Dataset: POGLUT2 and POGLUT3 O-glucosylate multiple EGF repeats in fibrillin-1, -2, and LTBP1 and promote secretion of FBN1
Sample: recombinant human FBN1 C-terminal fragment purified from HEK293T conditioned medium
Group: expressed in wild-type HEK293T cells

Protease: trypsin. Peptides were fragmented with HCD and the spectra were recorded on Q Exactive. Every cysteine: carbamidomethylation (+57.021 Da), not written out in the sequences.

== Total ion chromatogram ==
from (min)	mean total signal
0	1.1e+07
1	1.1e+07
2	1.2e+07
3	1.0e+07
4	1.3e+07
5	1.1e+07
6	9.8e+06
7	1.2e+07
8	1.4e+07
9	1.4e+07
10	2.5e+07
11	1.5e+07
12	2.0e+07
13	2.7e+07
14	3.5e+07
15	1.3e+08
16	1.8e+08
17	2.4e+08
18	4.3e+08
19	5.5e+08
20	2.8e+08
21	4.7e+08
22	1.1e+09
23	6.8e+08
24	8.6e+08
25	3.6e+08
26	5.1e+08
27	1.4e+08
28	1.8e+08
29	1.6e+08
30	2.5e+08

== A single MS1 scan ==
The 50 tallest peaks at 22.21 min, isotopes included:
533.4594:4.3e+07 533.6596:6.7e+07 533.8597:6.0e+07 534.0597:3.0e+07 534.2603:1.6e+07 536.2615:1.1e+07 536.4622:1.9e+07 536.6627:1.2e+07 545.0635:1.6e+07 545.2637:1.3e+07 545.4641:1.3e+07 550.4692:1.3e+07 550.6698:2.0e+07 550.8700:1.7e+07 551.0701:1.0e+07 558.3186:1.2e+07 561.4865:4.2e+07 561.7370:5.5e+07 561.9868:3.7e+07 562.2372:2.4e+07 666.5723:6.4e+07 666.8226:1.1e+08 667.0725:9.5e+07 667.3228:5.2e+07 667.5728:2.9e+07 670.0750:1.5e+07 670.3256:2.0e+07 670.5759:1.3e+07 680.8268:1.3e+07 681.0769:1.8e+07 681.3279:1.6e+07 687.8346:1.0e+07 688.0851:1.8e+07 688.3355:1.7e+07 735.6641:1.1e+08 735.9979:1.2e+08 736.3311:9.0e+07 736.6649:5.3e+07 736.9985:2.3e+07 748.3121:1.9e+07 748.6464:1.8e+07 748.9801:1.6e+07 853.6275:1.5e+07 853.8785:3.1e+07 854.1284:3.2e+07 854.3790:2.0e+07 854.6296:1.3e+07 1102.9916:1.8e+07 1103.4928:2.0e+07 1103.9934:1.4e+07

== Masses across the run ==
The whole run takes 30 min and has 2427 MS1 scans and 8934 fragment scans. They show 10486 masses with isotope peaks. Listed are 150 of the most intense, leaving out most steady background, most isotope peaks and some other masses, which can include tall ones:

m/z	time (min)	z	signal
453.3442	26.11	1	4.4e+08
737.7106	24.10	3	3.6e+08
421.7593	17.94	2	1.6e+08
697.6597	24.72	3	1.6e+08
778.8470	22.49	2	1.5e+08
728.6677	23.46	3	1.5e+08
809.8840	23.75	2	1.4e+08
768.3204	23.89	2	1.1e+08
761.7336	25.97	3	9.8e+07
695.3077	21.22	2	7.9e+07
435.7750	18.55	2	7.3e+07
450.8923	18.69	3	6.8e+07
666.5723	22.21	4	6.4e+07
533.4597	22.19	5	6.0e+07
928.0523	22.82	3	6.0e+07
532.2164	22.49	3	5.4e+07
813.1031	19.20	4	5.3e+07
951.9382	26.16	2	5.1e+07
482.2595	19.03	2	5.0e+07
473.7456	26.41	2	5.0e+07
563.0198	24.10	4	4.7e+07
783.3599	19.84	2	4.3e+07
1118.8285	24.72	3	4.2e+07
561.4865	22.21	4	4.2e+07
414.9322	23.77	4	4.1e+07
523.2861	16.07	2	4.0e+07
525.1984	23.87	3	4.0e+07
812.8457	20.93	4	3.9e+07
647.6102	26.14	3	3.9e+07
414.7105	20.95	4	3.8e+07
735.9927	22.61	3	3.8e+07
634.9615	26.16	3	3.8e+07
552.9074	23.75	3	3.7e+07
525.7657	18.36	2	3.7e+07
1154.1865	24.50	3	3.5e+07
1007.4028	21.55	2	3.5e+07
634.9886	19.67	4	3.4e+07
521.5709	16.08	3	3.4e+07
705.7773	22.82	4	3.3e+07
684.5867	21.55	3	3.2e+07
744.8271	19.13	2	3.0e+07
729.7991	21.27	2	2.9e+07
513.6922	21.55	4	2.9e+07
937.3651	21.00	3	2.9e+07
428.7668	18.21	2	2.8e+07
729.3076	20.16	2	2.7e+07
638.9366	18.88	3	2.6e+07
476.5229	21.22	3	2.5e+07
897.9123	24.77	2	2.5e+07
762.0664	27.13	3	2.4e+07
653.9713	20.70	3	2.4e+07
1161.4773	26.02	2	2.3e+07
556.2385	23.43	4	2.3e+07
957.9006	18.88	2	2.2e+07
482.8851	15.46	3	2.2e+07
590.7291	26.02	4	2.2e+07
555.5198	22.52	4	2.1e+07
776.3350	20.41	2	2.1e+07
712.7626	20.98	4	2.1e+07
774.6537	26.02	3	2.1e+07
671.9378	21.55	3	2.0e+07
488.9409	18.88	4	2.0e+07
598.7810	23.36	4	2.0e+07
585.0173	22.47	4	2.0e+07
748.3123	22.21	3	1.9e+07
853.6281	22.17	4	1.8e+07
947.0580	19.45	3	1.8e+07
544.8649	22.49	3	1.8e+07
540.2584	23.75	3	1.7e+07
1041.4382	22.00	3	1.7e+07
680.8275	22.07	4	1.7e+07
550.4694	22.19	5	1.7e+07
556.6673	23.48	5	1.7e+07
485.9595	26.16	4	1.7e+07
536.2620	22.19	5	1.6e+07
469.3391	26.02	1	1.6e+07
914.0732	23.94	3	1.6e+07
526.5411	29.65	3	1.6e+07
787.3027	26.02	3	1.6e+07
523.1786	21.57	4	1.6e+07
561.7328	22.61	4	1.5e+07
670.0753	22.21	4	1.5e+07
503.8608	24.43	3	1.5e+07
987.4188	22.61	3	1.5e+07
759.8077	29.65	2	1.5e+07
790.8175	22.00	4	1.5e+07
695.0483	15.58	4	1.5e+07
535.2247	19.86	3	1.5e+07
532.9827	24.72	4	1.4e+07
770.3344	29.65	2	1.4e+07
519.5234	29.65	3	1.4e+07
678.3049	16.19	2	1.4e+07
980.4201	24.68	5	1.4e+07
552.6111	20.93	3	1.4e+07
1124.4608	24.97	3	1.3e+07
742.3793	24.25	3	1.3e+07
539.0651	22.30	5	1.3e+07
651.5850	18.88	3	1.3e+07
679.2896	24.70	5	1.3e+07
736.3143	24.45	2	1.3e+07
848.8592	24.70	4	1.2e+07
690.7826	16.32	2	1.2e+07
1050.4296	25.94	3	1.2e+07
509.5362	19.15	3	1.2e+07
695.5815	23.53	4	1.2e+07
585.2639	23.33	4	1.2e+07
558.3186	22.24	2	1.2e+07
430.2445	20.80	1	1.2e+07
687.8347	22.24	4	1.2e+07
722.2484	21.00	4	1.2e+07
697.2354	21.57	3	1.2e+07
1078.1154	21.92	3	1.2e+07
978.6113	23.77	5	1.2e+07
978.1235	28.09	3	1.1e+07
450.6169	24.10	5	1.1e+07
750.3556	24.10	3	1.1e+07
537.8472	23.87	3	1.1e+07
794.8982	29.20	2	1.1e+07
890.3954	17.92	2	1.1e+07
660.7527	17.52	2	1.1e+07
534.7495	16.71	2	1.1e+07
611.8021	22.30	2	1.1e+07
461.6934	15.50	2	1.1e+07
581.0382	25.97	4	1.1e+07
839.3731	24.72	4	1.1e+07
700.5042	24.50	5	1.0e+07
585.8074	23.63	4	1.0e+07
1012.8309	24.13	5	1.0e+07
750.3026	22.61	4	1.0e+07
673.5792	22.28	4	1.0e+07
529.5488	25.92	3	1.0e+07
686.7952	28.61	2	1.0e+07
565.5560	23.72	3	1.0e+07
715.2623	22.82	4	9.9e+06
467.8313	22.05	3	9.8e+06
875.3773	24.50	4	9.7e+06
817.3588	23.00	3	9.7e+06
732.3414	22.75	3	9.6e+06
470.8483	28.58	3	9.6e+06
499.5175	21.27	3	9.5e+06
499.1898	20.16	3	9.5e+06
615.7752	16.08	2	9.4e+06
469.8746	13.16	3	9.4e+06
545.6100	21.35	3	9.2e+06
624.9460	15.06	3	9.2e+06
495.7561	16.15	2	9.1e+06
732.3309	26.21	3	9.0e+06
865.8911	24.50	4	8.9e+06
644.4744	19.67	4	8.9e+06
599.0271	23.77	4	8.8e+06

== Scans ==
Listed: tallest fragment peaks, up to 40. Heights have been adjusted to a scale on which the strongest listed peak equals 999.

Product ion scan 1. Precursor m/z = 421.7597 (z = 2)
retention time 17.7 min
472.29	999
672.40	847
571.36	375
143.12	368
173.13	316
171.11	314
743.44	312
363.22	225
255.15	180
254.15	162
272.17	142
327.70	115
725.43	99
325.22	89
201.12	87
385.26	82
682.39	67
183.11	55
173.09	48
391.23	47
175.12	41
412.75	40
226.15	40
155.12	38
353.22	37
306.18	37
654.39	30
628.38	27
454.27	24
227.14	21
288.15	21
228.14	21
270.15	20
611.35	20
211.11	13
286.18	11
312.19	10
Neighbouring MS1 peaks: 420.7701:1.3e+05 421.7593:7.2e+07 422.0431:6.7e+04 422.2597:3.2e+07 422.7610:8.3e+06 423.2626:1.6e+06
Annotation:
175.12: y1
272.17: y2
385.26: y3
472.29: y4
571.36: y5
286.18: y5++
672.40: y6
743.44: y7
171.11: b2
255.15: y2-NH3
454.27: y4-H2O
228.14: y4-NH3++
654.39: y6-H2O
327.70: y6-H2O++
725.43: y7-H2O
363.22: y7-H2O++
254.15: b3-H2O
353.22: b4-H2O
143.12: a2
412.75: parent-H2O++
173.09: internal AT
173.13: internal TV-CO
183.11: internal TV-H2O
201.12: internal TV
270.15: internal TVS-H2O
288.15: internal TVS
Assignment: VATVSLPR
Probability correct: 0.99

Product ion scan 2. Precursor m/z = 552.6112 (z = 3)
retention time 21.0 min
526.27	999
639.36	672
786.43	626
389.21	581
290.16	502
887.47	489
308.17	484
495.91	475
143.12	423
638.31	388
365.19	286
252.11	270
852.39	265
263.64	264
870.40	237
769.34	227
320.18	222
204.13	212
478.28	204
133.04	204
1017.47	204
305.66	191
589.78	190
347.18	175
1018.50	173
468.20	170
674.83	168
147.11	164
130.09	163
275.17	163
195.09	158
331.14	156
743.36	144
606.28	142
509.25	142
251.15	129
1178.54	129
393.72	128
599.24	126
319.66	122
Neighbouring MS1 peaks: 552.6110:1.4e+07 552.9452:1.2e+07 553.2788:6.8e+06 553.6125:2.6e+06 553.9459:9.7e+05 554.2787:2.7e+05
Annotation:
147.11: y1
204.13: y2
275.17: y3
389.21: y4
526.27: y5
263.64: y5++
639.36: y6
320.18: y6++
786.43: y7
393.72: y7++
887.47: y8
1178.54: y10
589.78: y10++
674.83: y12++
743.36: y13++
495.91: y13+++
308.17: b3
365.19: b4
478.28: b5
638.31: b6
319.66: b6++
769.34: b7
870.40: b8
1017.47: b9
130.09: y1-NH3
509.25: y5-NH3
290.16: b3-H2O
347.18: b4-H2O
852.39: b8-H2O
143.12: a2
195.09: internal HG
251.15: internal LH
252.11: internal HN
331.14: internal GIC
468.20: internal HGIC
133.04: imm. C(cam)
Assignment: GLHGICMTFLHNAGK
Probability correct: 0.99

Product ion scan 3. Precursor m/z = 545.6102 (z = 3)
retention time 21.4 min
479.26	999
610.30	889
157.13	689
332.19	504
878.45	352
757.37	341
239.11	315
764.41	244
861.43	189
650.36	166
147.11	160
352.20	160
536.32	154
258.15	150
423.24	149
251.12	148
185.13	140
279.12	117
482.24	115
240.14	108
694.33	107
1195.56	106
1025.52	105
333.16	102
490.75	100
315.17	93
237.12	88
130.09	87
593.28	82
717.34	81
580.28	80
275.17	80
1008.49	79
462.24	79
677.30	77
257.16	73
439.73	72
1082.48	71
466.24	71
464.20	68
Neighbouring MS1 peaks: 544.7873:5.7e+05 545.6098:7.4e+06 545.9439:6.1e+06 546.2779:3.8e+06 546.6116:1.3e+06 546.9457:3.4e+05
Annotation:
147.11: y1
275.17: y2
332.19: y3
479.26: y4
240.14: y4++
610.30: y5
757.37: y6
185.13: b2
423.24: b4
536.32: b5
650.36: b6
764.41: b7
878.45: b8
439.73: b8++
1025.52: b9
130.09: y1-NH3
257.16: y2-H2O
258.15: y2-NH3
315.17: y3-NH3
462.24: y4-NH3
593.28: y5-NH3
1082.48: y9-NH3
1195.56: y10-NH3
717.34: y12-NH3++
861.43: b8-NH3
1008.49: b9-NH3
157.13: a2
239.11: internal TH
251.12: internal FM-CO
279.12: internal FM
333.16: internal FGQ
352.20: internal ITH
464.20: internal MFGQ
466.24: internal THLN
Assignment: AITHLNNNFMFGQK
Probability correct: 0.99

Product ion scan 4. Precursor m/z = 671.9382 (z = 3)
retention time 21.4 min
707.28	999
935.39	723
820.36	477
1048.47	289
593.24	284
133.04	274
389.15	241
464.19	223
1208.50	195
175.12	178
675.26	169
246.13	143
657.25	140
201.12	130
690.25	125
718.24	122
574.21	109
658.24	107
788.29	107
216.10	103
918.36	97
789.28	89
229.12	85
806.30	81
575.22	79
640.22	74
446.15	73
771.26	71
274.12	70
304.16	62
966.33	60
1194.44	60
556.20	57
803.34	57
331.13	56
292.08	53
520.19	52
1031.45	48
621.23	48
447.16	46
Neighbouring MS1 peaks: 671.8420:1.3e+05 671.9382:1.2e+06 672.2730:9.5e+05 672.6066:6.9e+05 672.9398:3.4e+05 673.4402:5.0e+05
Annotation:
175.12: y1
304.16: y2
464.19: y3
593.24: y4
707.28: y5
820.36: y6
935.39: y7
1048.47: y8
1208.50: y9
216.10: b2
331.13: b3
446.15: b4
574.21: b5
675.26: b6
806.30: b7
966.33: b8
1194.44: b10
447.16: y3-NH3
575.22: y4-H2O
690.25: y5-NH3
803.34: y6-NH3
918.36: y7-NH3
1031.45: y8-NH3
556.20: b5-H2O
657.25: b6-H2O
658.24: b6-NH3
788.29: b7-H2O
789.28: b7-NH3
201.12: internal LD-CO
229.12: internal LD
246.13: internal CL-CO
274.12: internal CL
292.08: internal MC
389.15: internal CLD
520.19: internal MCLD
133.04: imm. C(cam)
Assignment: TNDDQTMCLDINECER
Probability correct: 0.99

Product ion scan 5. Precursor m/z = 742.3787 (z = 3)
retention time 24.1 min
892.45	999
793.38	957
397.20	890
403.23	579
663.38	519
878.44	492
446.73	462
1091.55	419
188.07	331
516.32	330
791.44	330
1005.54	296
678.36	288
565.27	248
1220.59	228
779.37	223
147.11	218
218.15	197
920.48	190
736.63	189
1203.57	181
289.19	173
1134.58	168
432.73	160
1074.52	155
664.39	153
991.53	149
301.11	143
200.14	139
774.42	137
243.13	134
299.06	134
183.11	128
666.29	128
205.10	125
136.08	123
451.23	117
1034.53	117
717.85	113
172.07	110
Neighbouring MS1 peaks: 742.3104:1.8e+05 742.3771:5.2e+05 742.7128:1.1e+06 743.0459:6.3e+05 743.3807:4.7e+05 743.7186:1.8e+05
Annotation:
147.11: y1
218.15: y2
289.19: y3
403.23: y4
516.32: y5
663.38: y6
791.44: y7
920.48: y8
1034.53: y9
1091.55: y10
1220.59: y11
793.38: b7
397.20: b7++
892.45: b8
446.73: b8++
1005.54: b9
1134.58: b10
717.85: b13++
200.14: y2-H2O
774.42: y7-NH3
1074.52: y10-NH3
1203.57: y11-NH3
172.07: internal GN
243.13: internal IE
301.11: internal EGN
Assignment: LGEHNIEVLEGNEQFINAAK
Probability correct: 0.99

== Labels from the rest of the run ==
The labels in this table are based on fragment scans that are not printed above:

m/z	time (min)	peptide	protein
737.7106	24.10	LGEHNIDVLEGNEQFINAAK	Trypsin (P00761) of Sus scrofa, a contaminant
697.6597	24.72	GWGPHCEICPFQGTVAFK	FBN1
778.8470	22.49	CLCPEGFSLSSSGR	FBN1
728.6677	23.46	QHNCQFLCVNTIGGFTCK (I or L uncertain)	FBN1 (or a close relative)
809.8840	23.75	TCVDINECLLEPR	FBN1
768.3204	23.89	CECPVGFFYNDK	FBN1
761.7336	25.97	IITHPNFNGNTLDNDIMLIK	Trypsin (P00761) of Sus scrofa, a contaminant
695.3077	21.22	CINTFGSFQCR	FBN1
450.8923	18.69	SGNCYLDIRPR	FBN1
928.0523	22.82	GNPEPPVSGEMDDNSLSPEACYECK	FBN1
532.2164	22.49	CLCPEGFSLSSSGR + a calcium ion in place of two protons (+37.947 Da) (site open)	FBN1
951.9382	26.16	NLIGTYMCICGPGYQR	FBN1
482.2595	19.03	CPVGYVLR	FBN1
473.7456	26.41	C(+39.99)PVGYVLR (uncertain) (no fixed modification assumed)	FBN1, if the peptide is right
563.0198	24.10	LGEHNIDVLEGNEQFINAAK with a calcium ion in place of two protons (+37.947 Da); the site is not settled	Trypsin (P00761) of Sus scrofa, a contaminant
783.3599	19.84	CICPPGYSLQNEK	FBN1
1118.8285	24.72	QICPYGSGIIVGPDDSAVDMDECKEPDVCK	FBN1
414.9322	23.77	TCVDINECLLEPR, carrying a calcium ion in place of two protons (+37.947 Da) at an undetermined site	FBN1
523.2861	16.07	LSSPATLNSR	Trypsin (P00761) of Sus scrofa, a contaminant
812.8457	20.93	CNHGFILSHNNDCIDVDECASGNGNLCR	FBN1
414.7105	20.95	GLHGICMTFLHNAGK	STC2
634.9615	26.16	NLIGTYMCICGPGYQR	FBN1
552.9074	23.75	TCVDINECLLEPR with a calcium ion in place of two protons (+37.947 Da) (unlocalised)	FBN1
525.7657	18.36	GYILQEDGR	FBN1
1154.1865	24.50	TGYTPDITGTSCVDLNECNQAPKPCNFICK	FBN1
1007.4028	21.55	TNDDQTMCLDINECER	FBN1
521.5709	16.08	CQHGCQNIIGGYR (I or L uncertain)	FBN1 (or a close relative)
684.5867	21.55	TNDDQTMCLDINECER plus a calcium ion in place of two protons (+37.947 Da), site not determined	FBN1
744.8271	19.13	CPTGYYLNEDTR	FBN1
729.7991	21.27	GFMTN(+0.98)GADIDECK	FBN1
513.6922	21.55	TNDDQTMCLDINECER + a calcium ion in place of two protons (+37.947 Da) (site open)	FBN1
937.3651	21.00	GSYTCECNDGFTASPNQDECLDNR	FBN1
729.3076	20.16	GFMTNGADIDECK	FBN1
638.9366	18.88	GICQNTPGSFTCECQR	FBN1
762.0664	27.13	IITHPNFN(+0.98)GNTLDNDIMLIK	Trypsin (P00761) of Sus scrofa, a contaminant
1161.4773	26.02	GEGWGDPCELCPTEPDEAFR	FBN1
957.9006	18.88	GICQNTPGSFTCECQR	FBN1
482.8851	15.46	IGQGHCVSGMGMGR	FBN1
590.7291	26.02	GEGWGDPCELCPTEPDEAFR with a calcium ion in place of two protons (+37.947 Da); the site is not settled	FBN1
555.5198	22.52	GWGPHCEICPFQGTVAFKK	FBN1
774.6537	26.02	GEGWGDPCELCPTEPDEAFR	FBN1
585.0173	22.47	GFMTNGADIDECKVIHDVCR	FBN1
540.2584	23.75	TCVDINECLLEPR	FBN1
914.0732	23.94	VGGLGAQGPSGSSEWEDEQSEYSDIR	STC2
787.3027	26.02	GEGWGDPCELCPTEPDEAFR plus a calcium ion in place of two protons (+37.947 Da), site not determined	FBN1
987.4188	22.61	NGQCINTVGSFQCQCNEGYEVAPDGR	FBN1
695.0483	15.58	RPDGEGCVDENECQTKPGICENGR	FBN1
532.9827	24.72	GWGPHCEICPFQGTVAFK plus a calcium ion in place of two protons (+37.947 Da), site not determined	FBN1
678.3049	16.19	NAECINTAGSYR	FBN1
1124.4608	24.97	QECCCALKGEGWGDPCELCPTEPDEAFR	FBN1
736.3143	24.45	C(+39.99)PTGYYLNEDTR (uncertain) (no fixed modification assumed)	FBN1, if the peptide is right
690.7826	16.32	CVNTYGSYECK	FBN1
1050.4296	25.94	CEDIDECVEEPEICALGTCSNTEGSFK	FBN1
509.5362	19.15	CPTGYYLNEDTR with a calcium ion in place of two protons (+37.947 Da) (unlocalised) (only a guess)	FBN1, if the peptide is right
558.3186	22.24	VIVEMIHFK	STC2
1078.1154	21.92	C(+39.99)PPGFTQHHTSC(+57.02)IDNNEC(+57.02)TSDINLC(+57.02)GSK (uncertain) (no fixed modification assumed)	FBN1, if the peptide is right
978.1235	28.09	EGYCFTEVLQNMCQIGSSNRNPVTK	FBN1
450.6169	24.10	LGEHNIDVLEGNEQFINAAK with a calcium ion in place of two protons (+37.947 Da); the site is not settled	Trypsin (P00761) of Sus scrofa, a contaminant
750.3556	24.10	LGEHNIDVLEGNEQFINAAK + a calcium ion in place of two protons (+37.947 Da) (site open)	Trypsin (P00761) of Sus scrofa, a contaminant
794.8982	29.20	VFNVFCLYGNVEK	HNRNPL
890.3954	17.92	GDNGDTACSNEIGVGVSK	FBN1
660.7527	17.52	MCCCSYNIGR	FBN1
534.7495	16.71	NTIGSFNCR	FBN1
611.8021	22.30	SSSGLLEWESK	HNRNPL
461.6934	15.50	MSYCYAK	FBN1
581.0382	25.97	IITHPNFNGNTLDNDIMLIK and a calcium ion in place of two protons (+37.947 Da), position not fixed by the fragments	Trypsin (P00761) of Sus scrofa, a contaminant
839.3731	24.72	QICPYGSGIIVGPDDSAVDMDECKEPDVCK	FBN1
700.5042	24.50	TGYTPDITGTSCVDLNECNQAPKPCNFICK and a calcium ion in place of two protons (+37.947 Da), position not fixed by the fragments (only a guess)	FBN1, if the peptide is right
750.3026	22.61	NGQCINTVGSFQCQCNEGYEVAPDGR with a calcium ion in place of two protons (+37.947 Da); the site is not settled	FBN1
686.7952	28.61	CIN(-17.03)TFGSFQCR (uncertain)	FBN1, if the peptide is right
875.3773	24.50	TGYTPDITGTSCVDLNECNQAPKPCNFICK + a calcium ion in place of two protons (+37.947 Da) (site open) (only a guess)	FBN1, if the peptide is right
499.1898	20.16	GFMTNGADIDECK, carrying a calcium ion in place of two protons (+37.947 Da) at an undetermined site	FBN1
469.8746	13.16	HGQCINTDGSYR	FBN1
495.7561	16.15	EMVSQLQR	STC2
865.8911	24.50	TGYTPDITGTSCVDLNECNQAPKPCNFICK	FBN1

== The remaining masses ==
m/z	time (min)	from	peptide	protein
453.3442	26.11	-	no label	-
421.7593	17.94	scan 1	VATVSLPR	Trypsin (P00761) of Sus scrofa, a contaminant
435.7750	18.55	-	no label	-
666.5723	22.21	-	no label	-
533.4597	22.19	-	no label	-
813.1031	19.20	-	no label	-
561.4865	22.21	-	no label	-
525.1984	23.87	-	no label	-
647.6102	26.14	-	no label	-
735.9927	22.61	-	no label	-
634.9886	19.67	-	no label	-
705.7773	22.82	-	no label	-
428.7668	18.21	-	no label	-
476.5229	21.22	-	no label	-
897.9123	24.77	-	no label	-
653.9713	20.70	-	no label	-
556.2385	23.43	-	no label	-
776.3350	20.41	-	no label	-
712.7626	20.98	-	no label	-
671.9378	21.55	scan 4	TNDDQTMCLDINECER	FBN1
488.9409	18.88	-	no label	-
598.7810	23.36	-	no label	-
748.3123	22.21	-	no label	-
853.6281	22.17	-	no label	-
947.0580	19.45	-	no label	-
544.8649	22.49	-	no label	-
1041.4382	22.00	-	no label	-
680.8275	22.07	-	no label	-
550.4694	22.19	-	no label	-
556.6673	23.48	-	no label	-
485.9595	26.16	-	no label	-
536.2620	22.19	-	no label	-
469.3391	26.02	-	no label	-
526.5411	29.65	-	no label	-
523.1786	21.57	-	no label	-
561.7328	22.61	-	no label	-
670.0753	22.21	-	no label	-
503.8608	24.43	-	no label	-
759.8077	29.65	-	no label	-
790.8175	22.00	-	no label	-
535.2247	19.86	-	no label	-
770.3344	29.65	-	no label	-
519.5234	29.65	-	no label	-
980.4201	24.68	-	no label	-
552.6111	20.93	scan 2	GLHGICMTFLHNAGK	STC2
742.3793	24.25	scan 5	LGEHNIEVLEGNEQFINAAK	PRSS1 (or a close relative)
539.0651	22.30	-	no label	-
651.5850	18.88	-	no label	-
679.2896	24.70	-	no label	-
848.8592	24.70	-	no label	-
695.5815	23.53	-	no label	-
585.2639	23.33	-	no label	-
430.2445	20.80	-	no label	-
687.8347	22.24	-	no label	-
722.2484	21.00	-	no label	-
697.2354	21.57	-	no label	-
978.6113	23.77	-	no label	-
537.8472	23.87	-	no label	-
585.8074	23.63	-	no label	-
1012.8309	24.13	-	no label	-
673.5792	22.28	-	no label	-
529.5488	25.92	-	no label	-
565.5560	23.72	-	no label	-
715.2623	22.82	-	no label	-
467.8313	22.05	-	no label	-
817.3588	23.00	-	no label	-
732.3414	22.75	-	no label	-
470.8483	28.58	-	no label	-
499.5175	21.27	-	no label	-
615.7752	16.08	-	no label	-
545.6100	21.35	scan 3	AITHLNNNFMFGQK	HNRNPL
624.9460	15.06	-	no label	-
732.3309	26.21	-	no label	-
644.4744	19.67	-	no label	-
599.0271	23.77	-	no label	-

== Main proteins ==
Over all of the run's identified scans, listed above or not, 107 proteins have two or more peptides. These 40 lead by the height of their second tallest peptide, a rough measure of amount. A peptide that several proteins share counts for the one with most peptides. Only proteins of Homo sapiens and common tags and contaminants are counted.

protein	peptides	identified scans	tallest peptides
Trypsin (P00761, Sus scrofa), a common contaminant	11	241	3.6e+08 1.6e+08 9.8e+07
Fibrillin-1 (FBN1, P35555)	84	1393	1.6e+08 1.5e+08 1.5e+08
Stanniocalcin-2 (STC2, O76061)	11	144	3.8e+07 1.6e+07 1.2e+07
Heterogeneous nuclear ribonucleoprotein L (HNRNPL, P14866)	18	90	1.1e+07 1.1e+07 9.2e+06
Albumin (ALB, P02769, Bos taurus), a common contaminant	29	71	4.9e+06 4.8e+06 4.0e+06
Hemopexin (HPX, P02790)	12	33	4.1e+06 3.2e+06 2.2e+06
Splicing factor, proline- and glutamine-rich (SFPQ, P23246)	12	31	5.4e+06 3.0e+06 2.6e+06
Adipose-secreted signaling protein (ADISSP, Q9GZN8)	8	18	3.8e+06 2.9e+06 2.8e+06
Large ribosomal subunit protein uL5 (RPL11, P62913)	5	11	3.0e+06 2.9e+06 3.0e+05
Small ribosomal subunit protein uS17 (RPS11, P62280)	6	15	2.5e+06 2.2e+06 1.6e+06
Non-POU domain-containing octamer-binding protein (NONO, Q15233)	13	28	2.6e+06 2.0e+06 1.9e+06
Keratin, type II cytoskeletal 1 (KRT1, P04264), a common contaminant	5	14	2.6e+06 2.0e+06 9.8e+05
Serotransferrin (TF, P02787)	16	27	2.0e+06 1.9e+06 1.7e+06
Small ribosomal subunit protein uS3 (RPS3, P23396)	9	18	1.9e+06 1.9e+06 1.7e+06
Small ribosomal subunit protein uS9 (RPS16, P62249)	7	16	1.9e+06 1.9e+06 1.2e+06
Large ribosomal subunit protein uL22 (RPL17, P18621)	6	15	2.3e+06 1.8e+06 9.2e+05
Elongation factor 1-alpha 1 (EEF1A1, P68104) (or a close relative)	8	17	1.6e+06 1.6e+06 1.4e+06
Small ribosomal subunit protein uS5 (RPS2, P15880)	7	24	3.2e+06 1.5e+06 1.5e+06
Large ribosomal subunit protein eL24 (RPL24, P83731)	4	6	1.6e+06 1.5e+06 1.0e+06
Small ribosomal subunit protein uS8 (RPS15A, P62244)	4	6	1.6e+06 1.4e+06 8.4e+05
ATP-dependent RNA helicase DHX15 (DHX15, O43143)	12	18	1.5e+06 1.3e+06 8.9e+05
DNA topoisomerase 1 (TOP1, P11387)	11	15	2.7e+06 1.3e+06 1.2e+06
Small ribosomal subunit protein eS4, X isoform (RPS4X, P62701)	7	15	5.6e+06 1.3e+06 7.7e+05
Midkine (MDK, P21741)	3	6	1.3e+06 1.2e+06 1.8e+05
Small ribosomal subunit protein eS1 (RPS3A, P61247)	4	5	1.5e+06 1.2e+06 3.0e+05
Serine protease 1 (PRSS1, P07477)	2	3	1.3e+07 1.2e+06
Zinc transporter ZIP10 (SLC39A10, Q9ULF5)	4	11	7.2e+06 1.1e+06 8.3e+05
Tubulin beta chain (TUBB, P07437) (or a close relative)	6	7	1.3e+06 1.1e+06 5.5e+05
Large ribosomal subunit protein uL15 (RPL27A, P46776)	3	6	1.6e+06 1.1e+06 4.1e+05
Insulin (INS, P01308) (or a close relative)	3	5	1.4e+06 1.1e+06 1.9e+05
GTP-binding nuclear protein Ran (RAN, P62826)	6	14	1.1e+06 1.0e+06 9.8e+05
Actin, cytoplasmic 1 (ACTB, P60709) (or a close relative)	8	13	1.5e+06 1.0e+06 6.2e+05
Large ribosomal subunit protein eL38 (RPL38, P63173)	3	4	1.4e+06 1.0e+06 2.4e+05
Small ribosomal subunit protein uS4 (RPS9, P46781)	6	12	2.0e+06 9.9e+05 8.7e+05
Protein kinase C-binding protein NELL2 (NELL2, Q99435)	12	14	1.0e+06 9.4e+05 7.4e+05
Endoplasmic reticulum resident protein 44 (ERP44, Q9BS26)	8	18	1.0e+06 8.6e+05 7.8e+05
Small ribosomal subunit protein eS8 (RPS8, P62241)	7	8	1.3e+06 8.3e+05 6.9e+05
Splicing factor 3B subunit 3 (SF3B3, Q15393)	14	18	9.2e+05 7.9e+05 7.7e+05
Tubulin alpha-1A chain (TUBA1A, Q71U36) (or a close relative)	10	17	1.0e+06 7.9e+05 7.3e+05
Peroxiredoxin-1 (PRDX1, Q06830)	3	5	1.2e+06 7.9e+05 3.9e+05